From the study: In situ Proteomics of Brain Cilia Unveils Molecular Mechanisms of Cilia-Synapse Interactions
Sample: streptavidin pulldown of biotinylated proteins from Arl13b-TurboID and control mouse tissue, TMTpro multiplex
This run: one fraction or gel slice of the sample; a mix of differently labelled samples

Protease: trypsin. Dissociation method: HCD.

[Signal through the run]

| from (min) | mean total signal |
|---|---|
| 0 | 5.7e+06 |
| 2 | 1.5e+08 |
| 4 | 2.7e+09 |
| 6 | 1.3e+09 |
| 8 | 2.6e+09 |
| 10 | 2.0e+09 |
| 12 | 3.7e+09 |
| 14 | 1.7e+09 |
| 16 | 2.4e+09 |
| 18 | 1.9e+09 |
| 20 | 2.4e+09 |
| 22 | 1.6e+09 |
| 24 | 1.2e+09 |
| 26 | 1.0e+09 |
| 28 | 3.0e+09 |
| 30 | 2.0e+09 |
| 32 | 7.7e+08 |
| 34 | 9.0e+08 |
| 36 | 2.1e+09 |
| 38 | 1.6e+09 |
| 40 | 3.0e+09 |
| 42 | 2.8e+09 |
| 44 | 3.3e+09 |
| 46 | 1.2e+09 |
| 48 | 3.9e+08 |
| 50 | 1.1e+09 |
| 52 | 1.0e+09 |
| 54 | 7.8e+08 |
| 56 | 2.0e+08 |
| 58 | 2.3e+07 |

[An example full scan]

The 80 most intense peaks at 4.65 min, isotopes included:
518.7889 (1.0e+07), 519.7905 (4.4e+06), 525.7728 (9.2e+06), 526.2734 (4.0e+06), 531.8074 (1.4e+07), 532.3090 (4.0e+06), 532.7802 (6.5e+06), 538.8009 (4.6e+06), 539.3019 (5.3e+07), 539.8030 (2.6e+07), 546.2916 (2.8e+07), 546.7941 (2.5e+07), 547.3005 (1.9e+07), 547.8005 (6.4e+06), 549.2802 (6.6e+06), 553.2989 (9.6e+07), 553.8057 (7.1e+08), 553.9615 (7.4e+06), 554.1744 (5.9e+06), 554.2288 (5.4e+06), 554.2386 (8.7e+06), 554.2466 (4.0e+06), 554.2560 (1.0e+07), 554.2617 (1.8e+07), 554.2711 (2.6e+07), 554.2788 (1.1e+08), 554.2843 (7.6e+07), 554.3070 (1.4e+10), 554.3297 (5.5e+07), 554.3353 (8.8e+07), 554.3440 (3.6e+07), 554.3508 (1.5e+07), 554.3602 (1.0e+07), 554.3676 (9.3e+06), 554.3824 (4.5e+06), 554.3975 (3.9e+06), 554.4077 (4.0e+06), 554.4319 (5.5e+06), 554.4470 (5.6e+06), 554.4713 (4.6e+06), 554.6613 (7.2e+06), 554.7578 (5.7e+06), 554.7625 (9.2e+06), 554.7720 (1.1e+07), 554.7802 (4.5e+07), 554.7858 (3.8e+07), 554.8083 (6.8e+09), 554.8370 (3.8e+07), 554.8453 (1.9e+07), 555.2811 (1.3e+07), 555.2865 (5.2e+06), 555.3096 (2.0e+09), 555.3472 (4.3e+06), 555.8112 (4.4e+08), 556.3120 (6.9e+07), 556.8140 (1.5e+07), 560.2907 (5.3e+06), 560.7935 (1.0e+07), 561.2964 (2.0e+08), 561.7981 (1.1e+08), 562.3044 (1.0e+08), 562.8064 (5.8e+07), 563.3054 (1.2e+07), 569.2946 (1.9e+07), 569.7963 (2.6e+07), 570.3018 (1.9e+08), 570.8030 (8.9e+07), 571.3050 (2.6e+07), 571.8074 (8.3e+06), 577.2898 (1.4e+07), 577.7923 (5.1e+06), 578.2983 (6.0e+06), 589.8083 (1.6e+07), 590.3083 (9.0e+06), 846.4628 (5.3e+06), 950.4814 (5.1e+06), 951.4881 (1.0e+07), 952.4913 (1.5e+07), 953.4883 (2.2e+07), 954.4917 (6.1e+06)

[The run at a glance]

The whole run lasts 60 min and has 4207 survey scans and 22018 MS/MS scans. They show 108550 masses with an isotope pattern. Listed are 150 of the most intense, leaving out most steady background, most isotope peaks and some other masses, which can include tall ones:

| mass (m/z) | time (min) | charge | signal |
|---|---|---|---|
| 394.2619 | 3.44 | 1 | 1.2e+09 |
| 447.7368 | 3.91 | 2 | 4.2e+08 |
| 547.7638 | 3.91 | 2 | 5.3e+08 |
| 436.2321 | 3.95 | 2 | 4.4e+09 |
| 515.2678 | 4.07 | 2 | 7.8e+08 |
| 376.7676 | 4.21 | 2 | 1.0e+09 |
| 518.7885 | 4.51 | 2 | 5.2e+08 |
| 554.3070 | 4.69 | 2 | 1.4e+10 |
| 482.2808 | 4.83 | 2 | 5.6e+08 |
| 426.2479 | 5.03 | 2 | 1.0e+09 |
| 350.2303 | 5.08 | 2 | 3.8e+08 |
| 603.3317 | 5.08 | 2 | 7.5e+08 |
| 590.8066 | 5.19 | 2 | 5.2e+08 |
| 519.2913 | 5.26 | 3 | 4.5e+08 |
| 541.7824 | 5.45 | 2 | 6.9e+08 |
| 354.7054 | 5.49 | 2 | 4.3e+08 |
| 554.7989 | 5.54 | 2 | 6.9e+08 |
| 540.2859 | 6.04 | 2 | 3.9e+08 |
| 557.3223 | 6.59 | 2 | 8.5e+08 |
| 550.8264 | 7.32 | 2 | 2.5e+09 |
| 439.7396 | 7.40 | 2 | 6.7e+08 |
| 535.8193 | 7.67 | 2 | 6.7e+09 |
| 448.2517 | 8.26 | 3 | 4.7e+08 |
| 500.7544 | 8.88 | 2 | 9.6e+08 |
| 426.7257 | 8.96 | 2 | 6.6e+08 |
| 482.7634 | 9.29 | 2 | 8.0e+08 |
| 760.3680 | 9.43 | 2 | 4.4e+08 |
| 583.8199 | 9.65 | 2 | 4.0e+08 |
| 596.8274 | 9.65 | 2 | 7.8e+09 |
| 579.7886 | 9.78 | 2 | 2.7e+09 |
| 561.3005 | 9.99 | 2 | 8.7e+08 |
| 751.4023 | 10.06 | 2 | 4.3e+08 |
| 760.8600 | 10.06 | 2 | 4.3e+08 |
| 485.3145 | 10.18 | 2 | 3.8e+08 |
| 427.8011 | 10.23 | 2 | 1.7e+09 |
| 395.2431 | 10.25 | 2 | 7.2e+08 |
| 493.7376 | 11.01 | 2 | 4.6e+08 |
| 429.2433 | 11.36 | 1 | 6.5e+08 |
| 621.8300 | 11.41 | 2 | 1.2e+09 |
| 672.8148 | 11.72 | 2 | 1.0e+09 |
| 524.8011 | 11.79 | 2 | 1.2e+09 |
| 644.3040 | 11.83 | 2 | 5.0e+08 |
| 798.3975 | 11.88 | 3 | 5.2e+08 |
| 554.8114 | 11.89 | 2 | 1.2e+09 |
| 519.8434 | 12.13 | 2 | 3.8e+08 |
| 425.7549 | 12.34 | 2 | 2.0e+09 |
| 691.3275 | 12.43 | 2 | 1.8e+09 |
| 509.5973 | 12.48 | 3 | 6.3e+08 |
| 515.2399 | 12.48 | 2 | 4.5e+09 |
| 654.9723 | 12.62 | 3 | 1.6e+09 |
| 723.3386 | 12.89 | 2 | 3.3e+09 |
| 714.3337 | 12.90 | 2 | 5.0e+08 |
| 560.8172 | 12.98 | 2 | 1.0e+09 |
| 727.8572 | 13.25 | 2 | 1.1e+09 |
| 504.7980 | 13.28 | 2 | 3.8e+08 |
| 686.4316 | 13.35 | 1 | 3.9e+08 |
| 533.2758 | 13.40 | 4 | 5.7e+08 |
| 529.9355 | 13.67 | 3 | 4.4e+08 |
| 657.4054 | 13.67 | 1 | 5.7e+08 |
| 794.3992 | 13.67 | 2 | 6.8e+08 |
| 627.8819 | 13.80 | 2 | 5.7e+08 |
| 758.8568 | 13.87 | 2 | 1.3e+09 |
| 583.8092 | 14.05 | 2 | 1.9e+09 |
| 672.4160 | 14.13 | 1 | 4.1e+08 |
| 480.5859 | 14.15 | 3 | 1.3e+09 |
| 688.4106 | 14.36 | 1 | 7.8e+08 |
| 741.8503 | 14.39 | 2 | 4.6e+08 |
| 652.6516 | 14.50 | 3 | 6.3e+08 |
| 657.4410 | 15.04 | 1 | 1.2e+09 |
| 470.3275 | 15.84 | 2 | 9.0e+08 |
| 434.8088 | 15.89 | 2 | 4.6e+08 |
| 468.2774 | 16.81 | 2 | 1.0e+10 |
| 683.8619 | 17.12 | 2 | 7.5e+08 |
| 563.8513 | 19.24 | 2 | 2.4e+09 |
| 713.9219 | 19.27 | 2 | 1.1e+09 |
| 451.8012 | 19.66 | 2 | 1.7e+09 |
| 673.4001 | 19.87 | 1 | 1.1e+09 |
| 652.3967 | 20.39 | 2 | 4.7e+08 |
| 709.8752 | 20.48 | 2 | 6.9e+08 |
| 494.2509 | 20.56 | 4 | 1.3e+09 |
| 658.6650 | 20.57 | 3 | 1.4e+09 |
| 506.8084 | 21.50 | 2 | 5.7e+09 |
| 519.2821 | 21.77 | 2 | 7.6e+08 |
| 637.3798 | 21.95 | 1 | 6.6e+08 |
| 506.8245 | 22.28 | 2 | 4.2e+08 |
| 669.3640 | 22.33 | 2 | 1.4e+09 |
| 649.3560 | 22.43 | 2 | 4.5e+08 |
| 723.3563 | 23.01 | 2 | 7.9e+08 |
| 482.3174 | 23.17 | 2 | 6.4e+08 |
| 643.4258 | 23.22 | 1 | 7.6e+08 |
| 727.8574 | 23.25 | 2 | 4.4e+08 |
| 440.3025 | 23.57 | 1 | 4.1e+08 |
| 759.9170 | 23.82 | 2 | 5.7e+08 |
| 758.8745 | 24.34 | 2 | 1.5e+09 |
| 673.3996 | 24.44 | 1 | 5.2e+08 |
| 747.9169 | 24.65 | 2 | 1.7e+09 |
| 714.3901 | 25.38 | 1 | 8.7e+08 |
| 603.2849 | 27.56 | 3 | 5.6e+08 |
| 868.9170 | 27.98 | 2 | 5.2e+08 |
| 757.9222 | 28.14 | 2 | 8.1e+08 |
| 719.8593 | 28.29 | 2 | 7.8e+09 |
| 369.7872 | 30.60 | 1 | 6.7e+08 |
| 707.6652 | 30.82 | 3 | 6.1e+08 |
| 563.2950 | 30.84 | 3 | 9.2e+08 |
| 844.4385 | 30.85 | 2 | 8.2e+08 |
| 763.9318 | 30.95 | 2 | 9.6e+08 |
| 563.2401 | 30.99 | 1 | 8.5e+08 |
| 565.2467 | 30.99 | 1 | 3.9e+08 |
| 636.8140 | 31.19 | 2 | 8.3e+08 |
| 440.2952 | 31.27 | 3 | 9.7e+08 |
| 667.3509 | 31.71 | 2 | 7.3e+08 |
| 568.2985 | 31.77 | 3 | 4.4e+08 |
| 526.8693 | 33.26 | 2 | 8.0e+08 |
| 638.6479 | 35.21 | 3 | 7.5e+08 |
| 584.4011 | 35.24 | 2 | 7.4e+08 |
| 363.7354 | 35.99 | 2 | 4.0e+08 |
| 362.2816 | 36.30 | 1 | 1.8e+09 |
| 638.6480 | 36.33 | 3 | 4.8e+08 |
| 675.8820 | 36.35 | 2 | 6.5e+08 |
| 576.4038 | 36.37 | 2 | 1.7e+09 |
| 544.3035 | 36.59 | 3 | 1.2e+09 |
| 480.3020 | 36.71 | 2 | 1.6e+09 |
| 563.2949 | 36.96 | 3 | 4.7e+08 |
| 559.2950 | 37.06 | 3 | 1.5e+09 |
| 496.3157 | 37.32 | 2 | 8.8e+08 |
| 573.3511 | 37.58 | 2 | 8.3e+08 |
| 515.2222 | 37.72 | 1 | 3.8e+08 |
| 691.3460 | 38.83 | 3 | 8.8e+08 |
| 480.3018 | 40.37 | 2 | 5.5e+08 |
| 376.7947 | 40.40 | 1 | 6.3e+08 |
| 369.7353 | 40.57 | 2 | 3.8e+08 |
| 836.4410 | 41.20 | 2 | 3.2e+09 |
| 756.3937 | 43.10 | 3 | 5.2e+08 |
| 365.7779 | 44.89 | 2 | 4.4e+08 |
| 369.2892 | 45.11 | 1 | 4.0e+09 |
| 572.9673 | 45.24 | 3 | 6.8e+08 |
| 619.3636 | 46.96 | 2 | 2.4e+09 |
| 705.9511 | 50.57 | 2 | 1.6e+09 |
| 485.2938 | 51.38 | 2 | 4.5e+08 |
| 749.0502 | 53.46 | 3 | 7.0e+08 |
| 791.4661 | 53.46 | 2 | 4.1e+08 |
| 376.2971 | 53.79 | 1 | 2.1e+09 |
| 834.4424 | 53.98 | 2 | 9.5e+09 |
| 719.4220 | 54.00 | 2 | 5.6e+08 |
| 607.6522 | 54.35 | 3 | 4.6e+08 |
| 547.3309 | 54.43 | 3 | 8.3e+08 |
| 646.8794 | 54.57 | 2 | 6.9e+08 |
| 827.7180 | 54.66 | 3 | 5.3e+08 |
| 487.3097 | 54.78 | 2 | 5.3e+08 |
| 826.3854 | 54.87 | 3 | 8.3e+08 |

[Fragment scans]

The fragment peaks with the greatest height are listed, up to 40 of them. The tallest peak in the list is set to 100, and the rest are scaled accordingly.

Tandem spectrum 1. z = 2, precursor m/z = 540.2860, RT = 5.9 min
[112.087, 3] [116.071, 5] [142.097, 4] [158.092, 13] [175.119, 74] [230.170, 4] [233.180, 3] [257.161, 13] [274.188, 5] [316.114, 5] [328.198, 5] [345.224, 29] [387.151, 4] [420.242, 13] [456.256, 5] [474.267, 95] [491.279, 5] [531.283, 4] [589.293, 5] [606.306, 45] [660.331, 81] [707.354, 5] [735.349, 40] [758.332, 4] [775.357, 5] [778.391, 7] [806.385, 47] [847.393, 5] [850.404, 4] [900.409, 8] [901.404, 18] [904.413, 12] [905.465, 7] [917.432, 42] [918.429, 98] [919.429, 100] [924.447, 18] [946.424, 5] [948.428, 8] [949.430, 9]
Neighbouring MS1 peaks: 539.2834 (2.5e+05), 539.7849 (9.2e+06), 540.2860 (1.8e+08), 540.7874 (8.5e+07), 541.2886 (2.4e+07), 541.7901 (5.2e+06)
Putative peptide: (tmtpro)-DADEAVR - 99%
Fragment matches: 474.267: y4; 660.331: y6; 175.119: y1; 806.385: b5; 606.306: b3; 735.349: b4; 345.224: y3; 158.092: y1-NH3; 257.161: y2-NH3; 420.242: b1; 778.391: a5; 274.188: y2; 707.354: a4; 456.256: y4-H2O; 491.279: b2; 589.293: y5; 316.114: internal ADE; 328.198: y3-NH3; 531.283: precursor-H2O^2; 387.151: internal ADEA; 112.087: imm(R-NH3)

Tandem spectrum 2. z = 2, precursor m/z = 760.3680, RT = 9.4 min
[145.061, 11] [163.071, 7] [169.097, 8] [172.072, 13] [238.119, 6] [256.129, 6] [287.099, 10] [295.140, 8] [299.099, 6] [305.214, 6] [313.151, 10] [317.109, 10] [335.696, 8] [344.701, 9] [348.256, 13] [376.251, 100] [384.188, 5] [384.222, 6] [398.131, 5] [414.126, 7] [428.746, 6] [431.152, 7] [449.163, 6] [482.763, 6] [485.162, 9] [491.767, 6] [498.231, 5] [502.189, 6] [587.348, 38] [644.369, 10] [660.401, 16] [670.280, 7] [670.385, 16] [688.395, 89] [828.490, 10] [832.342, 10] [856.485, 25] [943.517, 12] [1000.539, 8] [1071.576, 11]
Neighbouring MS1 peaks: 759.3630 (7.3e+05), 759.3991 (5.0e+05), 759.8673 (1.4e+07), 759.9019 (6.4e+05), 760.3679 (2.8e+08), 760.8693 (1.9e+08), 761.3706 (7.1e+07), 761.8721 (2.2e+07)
Putative peptide: (tmtpro)-APNTPASGANGDGS - 99%
Fragment matches: 376.251: b1; 688.395: b4; 587.348: b3; 856.485: b6; 660.401: a4; 670.385: b4-H2O; 348.256: a1; 172.072: internal NG; 943.517: b7; 145.061: y2-H2O; 1071.576: b9; 317.109: y4-H2O; 313.151: internal PNT; 828.490: a6; 287.099: internal NGD; 832.342: y10; 295.140: internal PNT-H2O; 1000.539: b8; 169.097: internal PA; 431.152: y5-H2O; 163.071: y2; 502.189: y6-H2O; 238.119: internal PAS-H2O; 256.129: internal PAS; 449.163: y5; 305.214: whole tag; 498.231: internal PASGAN; 384.188: internal NTPA

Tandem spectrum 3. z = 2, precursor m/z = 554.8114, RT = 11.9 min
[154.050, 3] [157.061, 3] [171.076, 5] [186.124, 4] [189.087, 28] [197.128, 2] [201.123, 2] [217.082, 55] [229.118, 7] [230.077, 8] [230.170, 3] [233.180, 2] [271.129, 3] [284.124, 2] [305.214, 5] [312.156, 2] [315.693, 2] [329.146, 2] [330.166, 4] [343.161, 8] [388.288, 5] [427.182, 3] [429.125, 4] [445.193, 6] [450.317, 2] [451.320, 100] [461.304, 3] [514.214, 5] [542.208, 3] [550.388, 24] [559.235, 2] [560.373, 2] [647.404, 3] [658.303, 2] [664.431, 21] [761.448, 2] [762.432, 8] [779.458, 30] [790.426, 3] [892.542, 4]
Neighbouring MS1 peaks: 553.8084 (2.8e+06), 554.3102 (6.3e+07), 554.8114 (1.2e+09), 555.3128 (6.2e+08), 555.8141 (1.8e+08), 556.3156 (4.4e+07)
Putative peptide: SEIDNVK(tmtpro) - 98%
Fragment matches: 451.320: y1; 217.082: b2; 779.458: y4; 189.087: a2; 550.388: y2; 664.431: y3; 343.161: internal IDN; 762.432: y4-NH3; 230.077: internal DN; 229.118: internal ID; 445.193: b4; 305.214: whole tag; 892.542: y5; 330.166: b3; 542.208: b5-NH3; 647.404: y3-NH3; 427.182: b4-H2O; 329.146: internal DNV; 201.123: internal ID-CO; 312.156: b3-H2O; 761.448: y4-H2O; 559.235: b5; 658.303: b6

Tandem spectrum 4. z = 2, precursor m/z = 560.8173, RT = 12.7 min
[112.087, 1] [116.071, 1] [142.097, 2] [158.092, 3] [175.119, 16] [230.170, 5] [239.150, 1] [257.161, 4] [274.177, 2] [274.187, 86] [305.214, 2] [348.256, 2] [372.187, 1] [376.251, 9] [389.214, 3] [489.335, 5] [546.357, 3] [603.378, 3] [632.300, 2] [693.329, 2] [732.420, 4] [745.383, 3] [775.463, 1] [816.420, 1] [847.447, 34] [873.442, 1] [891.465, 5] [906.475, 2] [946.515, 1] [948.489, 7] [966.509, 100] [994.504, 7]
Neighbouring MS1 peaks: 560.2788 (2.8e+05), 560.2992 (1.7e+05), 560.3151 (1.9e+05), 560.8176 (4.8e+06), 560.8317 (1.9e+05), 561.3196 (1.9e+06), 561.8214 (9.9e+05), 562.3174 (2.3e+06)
Putative peptide: (tmtpro)-ALGGEDVR - 99%
Fragment matches: 274.187: y2; 847.447: b6; 175.119: y1; 376.251: b1; 489.335: b2; 732.420: b5; 257.161: y2-NH3; 745.383: y7; 158.092: y1-NH3; 546.357: b3; 389.214: y3; 603.378: b4; 632.300: y6; 305.214: whole tag; 348.256: a1; 946.515: b7; 112.087: imm(R-NH3); 372.187: y3-NH3

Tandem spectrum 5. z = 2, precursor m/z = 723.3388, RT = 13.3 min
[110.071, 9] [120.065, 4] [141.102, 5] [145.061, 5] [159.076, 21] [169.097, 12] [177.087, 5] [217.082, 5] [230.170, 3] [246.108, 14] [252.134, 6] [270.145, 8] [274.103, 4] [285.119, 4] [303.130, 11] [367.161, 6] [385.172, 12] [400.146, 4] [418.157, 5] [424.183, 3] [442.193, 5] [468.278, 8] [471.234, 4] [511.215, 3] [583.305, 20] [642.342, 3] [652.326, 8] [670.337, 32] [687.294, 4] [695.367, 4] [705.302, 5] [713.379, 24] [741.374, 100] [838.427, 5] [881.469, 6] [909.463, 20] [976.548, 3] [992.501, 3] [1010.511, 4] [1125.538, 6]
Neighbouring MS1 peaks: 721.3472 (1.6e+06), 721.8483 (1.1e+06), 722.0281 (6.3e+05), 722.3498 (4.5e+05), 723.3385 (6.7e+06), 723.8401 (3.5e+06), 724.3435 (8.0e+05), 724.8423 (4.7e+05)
Putative peptide: (tmtpro)-YDSAPATDGSGT - 99%
Fragment matches: 741.374: b4; 670.337: b3; 713.379: a4; 159.076: y2-H2O; 909.463: b6; 583.305: b2; 246.108: y3-H2O; 385.172: internal PATD; 169.097: internal AP; 303.130: y4-H2O; 468.278: b1; 652.326: b3-H2O; 270.145: internal PAT; 1125.538: b8; 881.469: a6; 252.134: internal PAT-H2O; 705.302: y8; 217.082: internal TD; 838.427: b5; 418.157: y5-H2O; 177.087: y2; 145.061: internal GS; 442.193: internal PATDG; 141.102: internal AP-CO; 1010.511: b7; 687.294: y8-H2O; 120.065: y1; 274.103: internal DSA; 642.342: a3; 992.501: b7-H2O

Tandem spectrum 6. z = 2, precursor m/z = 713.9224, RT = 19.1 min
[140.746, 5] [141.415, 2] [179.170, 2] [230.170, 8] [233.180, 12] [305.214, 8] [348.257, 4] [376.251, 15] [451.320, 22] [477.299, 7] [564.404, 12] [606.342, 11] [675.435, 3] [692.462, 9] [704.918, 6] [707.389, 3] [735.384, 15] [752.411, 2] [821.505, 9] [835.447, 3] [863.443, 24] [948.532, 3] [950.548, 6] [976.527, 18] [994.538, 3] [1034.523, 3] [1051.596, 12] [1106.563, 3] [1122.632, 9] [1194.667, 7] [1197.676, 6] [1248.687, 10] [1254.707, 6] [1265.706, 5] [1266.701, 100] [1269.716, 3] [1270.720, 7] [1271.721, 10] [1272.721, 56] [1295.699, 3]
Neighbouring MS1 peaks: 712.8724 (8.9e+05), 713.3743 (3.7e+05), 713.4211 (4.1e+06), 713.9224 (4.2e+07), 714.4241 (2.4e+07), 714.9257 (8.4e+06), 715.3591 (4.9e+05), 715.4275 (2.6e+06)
Putative peptide: (tmtpro)-ATEEQLK(tmtpro) - 99%
Fragment matches: 863.443: b5; 451.320: y1; 976.527: b6; 735.384: b4; 376.251: b1; 564.404: y2; 1051.596: y6; 606.342: b3; 821.505: y4; 692.462: y3; 305.214: whole tag; 477.299: b2; 704.918: precursor-H2O^2; 950.548: y5; 348.257: a1; 835.447: a5; 707.389: a4; 675.435: y3-NH3; 948.532: a6

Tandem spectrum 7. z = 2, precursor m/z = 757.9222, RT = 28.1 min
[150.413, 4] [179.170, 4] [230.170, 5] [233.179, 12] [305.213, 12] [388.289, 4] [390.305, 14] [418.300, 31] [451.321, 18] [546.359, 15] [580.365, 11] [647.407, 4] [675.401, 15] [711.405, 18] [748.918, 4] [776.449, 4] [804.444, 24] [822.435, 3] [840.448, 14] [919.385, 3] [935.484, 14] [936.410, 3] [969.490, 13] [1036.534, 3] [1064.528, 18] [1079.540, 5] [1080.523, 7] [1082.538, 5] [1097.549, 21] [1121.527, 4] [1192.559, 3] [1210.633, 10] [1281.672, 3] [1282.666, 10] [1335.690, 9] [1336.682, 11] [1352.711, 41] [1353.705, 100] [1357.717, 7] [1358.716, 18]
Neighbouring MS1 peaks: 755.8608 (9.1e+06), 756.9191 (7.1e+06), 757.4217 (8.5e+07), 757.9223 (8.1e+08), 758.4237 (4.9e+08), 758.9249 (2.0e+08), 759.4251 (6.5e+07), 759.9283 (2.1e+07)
Putative peptide: (tmtpro)-IQEEMEK(tmtpro) - 99%
Fragment matches: 418.300: b1; 804.444: b4; 1097.549: y6; 1064.528: b6; 711.405: y3; 451.321: y1; 675.401: b3; 546.359: b2; 390.305: a1; 840.448: y4; 935.484: b5; 969.490: y5; 305.213: whole tag; 580.365: y2; 1080.523: y6-NH3; 1079.540: y6-H2O; 776.449: a4; 647.407: a3; 748.918: precursor-H2O^2; 822.435: y4-H2O; 1036.534: a6

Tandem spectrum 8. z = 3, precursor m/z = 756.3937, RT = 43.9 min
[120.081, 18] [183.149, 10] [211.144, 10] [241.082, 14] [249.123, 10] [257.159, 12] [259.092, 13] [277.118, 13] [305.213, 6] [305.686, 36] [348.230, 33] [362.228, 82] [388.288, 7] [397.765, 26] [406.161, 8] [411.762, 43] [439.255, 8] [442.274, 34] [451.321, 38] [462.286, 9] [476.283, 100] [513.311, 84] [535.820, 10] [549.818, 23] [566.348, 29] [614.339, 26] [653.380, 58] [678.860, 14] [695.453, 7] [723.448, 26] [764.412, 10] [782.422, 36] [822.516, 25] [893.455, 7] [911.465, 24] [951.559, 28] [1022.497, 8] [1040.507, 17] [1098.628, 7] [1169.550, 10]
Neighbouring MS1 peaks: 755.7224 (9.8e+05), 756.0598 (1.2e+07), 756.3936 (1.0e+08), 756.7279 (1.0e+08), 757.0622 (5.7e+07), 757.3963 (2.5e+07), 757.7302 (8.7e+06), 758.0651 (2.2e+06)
Putative peptide: (tmtpro)-HAPLVEFEEEESDK(tmtpro) - 99%
Fragment matches: 476.283: b6^2; 513.311: b2; 362.228: b4^2; 653.380: y3; 411.762: b5^2; 451.321: y1; 305.686: b3^2; 782.422: y4; 442.274: b1; 566.348: y2; 951.559: b6; 723.448: b4; 614.339: b8^2; 822.516: b5; 911.465: y5; 549.818: b7^2; 120.081: imm(F); 1040.507: y6; 241.082: internal EE-H2O; 678.860: b9^2; 277.118: internal EF; 259.092: internal EE; 257.159: b2^2; 1169.550: y7; 211.144: internal PL; 764.412: y4-H2O; 249.123: internal EF-CO; 183.149: internal PL-CO; 406.161: internal EFE; 1022.497: y6-H2O; 439.255: internal PLVE; 695.453: a4; 893.455: y5-H2O; 1098.628: b7; 305.213: whole tag

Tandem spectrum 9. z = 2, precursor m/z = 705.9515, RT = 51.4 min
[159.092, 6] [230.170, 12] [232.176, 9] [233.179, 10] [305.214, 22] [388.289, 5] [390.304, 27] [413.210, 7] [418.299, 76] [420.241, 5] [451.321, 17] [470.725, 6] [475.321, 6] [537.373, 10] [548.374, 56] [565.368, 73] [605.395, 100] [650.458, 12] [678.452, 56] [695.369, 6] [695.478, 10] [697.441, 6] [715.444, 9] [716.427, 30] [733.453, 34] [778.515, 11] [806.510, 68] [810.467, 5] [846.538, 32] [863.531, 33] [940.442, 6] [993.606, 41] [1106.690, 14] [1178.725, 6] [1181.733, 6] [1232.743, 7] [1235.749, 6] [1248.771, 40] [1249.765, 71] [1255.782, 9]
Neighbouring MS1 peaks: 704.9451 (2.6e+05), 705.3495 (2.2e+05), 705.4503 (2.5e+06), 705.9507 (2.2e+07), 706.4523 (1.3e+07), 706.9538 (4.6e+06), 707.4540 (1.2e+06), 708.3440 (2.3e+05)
Putative peptide: (tmtpro)-LFLQGPK(tmtpro) - 99%
Fragment matches: 605.395: y3; 418.299: b1; 565.368: b2; 806.510: b4; 548.374: y2; 678.452: b3; 993.606: y6; 733.453: y4; 863.531: b5; 846.538: y5; 716.427: y4-NH3; 390.304: a1; 305.214: whole tag; 451.321: y1; 650.458: a3; 778.515: a4; 537.373: a2; 715.444: y4-H2O; 697.441: precursor-NH3^2

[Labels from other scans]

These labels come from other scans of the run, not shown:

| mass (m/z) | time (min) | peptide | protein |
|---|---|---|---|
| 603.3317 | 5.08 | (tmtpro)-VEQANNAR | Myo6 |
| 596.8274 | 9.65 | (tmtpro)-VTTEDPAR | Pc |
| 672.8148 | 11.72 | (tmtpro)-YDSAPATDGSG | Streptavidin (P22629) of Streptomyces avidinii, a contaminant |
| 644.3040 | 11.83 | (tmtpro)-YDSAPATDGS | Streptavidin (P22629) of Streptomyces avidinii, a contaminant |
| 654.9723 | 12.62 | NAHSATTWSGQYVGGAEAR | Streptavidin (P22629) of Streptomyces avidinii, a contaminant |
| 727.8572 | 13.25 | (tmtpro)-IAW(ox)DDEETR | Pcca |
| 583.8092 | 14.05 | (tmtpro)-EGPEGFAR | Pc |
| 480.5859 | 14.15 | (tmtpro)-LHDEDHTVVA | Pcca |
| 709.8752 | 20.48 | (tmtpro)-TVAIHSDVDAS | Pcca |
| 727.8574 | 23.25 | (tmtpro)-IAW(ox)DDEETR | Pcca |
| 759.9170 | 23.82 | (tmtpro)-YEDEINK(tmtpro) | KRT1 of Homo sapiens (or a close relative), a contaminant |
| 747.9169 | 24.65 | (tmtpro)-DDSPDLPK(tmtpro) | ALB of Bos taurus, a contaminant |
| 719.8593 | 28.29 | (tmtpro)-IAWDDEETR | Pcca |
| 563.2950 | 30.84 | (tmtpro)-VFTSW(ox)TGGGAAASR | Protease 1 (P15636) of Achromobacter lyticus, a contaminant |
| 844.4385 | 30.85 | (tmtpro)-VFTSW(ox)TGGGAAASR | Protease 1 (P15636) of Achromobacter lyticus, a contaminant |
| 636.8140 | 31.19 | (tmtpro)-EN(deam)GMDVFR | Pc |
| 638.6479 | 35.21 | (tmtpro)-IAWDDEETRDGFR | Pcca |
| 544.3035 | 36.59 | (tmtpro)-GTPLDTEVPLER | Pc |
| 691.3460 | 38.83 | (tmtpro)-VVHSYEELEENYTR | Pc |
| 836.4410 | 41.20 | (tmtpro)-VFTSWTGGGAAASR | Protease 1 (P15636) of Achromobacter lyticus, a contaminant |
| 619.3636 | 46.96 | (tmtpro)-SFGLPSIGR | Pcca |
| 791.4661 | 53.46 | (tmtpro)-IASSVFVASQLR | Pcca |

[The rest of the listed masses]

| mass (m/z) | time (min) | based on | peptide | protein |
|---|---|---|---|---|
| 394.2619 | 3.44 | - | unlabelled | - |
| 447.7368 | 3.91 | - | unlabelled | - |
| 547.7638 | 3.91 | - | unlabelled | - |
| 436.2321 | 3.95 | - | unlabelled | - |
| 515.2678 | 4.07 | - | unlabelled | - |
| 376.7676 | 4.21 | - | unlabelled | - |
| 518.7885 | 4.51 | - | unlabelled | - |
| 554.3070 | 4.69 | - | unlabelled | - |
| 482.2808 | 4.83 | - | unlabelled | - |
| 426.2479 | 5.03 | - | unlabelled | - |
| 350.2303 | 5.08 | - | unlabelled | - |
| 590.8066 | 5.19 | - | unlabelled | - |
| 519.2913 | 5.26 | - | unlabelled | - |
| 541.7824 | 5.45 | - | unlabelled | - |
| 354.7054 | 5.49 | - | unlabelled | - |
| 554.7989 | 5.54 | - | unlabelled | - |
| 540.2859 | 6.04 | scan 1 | (tmtpro)-DADEAVR | Pcca |
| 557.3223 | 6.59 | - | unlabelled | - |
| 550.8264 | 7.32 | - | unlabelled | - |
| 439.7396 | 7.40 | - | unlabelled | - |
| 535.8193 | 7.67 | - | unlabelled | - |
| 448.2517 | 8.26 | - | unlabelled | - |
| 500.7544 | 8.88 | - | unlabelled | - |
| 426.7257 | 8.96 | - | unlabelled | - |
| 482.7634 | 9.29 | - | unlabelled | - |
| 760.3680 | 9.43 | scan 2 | (tmtpro)-APNTPASGANGDGS | Protease 1 (P15636) of Achromobacter lyticus, a contaminant |
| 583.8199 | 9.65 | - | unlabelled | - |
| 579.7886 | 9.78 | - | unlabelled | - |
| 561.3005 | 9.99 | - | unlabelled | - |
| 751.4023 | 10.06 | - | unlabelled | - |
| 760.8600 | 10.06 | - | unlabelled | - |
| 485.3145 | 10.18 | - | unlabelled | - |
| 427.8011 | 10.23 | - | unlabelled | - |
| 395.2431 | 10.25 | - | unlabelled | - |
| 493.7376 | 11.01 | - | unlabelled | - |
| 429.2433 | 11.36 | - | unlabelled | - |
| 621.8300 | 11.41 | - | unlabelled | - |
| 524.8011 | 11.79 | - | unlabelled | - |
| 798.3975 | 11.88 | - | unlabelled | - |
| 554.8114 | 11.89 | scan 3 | SEIDNVK(tmtpro) | KRT1 of Homo sapiens (or a close relative), a contaminant |
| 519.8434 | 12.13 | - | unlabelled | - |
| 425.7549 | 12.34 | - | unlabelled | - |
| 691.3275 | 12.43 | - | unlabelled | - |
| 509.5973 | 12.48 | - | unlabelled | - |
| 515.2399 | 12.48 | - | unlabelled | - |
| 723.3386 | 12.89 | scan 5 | (tmtpro)-YDSAPATDGSGT | Streptavidin (P22629) of Streptomyces avidinii, a contaminant |
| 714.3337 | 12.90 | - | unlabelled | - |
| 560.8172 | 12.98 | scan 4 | (tmtpro)-ALGGEDVR | AHSG of Bos taurus, a contaminant |
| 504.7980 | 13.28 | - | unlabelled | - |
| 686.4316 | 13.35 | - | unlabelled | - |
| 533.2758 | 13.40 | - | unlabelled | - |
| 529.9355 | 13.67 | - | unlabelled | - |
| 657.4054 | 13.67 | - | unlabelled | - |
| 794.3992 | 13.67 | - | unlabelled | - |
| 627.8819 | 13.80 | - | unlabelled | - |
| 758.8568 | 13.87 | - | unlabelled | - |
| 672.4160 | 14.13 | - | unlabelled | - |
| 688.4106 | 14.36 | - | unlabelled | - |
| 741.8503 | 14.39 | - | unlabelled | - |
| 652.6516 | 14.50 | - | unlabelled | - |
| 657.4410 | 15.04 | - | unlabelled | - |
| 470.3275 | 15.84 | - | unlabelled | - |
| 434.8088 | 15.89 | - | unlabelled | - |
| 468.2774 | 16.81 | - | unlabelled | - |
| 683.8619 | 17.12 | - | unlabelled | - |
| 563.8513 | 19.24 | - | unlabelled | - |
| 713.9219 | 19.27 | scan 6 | (tmtpro)-ATEEQLK(tmtpro) | ALB of Bos taurus (or a close relative), a contaminant |
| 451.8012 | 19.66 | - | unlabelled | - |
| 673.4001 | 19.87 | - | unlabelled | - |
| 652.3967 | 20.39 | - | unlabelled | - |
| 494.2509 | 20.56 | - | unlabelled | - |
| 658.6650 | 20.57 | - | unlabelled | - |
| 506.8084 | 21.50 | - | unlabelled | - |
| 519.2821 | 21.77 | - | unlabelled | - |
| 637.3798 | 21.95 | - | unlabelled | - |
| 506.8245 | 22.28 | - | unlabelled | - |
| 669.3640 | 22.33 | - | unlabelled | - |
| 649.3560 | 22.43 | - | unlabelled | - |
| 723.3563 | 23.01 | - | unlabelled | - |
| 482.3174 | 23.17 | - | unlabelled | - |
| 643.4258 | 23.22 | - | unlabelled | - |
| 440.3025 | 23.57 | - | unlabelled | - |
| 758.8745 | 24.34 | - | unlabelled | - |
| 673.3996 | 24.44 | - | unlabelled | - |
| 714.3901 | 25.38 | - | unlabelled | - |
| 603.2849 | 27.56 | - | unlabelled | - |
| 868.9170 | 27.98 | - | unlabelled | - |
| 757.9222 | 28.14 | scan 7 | (tmtpro)-IQEEMEK(tmtpro) | Myo6 |
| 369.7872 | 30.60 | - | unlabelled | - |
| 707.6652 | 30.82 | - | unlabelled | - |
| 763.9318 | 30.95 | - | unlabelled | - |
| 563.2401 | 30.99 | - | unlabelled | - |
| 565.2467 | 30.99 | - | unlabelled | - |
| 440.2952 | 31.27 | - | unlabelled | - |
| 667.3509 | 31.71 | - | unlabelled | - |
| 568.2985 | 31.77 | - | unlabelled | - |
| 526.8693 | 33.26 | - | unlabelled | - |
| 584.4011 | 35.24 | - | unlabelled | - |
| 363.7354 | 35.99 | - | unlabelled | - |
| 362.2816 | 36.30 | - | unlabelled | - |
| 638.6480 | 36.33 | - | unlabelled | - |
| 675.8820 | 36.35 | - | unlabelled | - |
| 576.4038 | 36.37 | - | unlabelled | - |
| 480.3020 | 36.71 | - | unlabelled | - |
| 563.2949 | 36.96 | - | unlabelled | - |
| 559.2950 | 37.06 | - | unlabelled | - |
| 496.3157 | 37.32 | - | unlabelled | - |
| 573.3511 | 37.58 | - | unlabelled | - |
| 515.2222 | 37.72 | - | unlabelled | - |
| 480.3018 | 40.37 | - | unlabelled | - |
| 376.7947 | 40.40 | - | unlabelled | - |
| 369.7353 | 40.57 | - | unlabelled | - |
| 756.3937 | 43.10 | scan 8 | (tmtpro)-HAPLVEFEEEESDK(tmtpro) | Mccc1 |
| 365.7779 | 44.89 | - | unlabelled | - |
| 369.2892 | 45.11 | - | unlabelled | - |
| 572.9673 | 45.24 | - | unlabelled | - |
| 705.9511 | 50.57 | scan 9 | (tmtpro)-LFLQGPK(tmtpro) | Pc |
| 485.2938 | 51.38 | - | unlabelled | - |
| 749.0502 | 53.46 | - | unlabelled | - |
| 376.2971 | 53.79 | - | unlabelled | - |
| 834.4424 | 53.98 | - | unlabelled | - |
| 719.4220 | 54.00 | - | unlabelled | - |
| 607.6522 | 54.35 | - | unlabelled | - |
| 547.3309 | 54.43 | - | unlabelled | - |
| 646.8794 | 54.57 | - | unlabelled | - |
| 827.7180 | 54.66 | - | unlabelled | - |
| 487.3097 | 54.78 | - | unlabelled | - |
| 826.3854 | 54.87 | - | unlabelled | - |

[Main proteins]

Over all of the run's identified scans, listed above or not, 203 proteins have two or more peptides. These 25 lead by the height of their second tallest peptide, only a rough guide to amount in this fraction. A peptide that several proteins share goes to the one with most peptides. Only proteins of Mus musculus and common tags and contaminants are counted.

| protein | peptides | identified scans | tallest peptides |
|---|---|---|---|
| Propionyl-CoA carboxylase alpha chain, mitochondrial (Pcca, Q91ZA3) | 77 | 163 | 7.8e+09 2.4e+09 1.3e+09 |
| Pyruvate carboxylase, mitochondrial (Pc, Q05920) | 93 | 173 | 7.8e+09 1.9e+09 1.6e+09 |
| Streptavidin (P22629, Streptomyces avidinii), a common contaminant | 18 | 37 | 3.3e+09 1.6e+09 1.0e+09 |
| Albumin (ALB, P02769, Bos taurus), a common contaminant | 22 | 37 | 1.7e+09 1.1e+09 3.2e+08 |
| Unconventional myosin-VI (Myo6, Q64331) | 33 | 63 | 8.1e+08 7.5e+08 3.6e+08 |
| Keratin, type II cytoskeletal 1 (KRT1, P04264, Homo sapiens), a common contaminant | 24 | 35 | 1.2e+09 5.7e+08 2.0e+08 |
| Protease 1 (P15636, Achromobacter lyticus), a common contaminant | 30 | 105 | 3.2e+09 4.4e+08 3.0e+08 |
| Actin, cytoplasmic 2 (Actg1, P63260) (or a close relative) | 6 | 7 | 5.3e+08 3.1e+08 2.6e+07 |
| Methylcrotonoyl-CoA carboxylase subunit alpha, mitochondrial (Mccc1, Q99MR8) | 20 | 36 | 5.2e+08 2.3e+08 1.7e+08 |
| Acetyl-CoA carboxylase 1 (Acaca, Q5SWU9) | 13 | 16 | 2.7e+08 1.6e+08 1.3e+08 |
| Keratin, type II cytoskeletal 2 epidermal (KRT2, P35908, Homo sapiens), a common contaminant | 19 | 24 | 1.5e+08 1.5e+08 3.4e+07 |
| Collagen alpha-1(I) chain (Col1a1, P11087) | 10 | 15 | 1.5e+08 1.4e+08 7.2e+07 |
| Neural cell adhesion molecule 1 (Ncam1, P13595) | 9 | 11 | 1.3e+08 1.2e+08 2.5e+07 |
| Keratin, type I cytoskeletal 9 (KRT9, P35527, Homo sapiens), a common contaminant | 34 | 52 | 1.1e+08 9.4e+07 8.6e+07 |
| Keratin, type I cytoskeletal 10 (KRT10, P13645, Homo sapiens), a common contaminant | 27 | 30 | 1.2e+08 8.9e+07 7.3e+07 |
| Trypsin (P00761, Sus scrofa), a common contaminant | 10 | 14 | 3.2e+08 6.5e+07 2.6e+07 |
| Hemoglobin subunit beta-1 (Hbb-b1, P02088) | 6 | 8 | 5.9e+07 3.4e+07 2.1e+06 |
| Dermcidin (DCD, P81605, Homo sapiens), a common contaminant | 3 | 3 | 8.1e+07 3.3e+07 0 |
| ADP-ribosylation factor-like protein 13B (Arl13b, Q640N2) | 3 | 3 | 4.3e+07 2.4e+07 5.0e+06 |
| Keratin, type I cytoskeletal 14 (Krt14, Q61781), a common contaminant | 9 | 10 | 2.4e+07 2.0e+07 1.6e+07 |
| Collagen alpha-1(III) chain (Col3a1, P08121) | 7 | 7 | 3.9e+07 1.9e+07 1.8e+07 |
| 2-oxoglutarate dehydrogenase complex component E1 (Ogdh, Q60597) | 4 | 4 | 7.5e+07 1.8e+07 4.0e+06 |
| Na(+)/H(+) exchange regulatory cofactor NHE-RF3 (Pdzk1, Q9JIL4) | 9 | 11 | 2.5e+07 1.7e+07 1.6e+07 |
| Alpha-2-HS-glycoprotein (AHSG, P12763, Bos taurus), a common contaminant | 5 | 6 | 1.0e+09 1.5e+07 4.3e+06 |
| Cullin-associated NEDD8-dissociated protein 1 (Cand1, Q6ZQ38) | 4 | 4 | 2.3e+07 1.2e+07 9.4e+06 |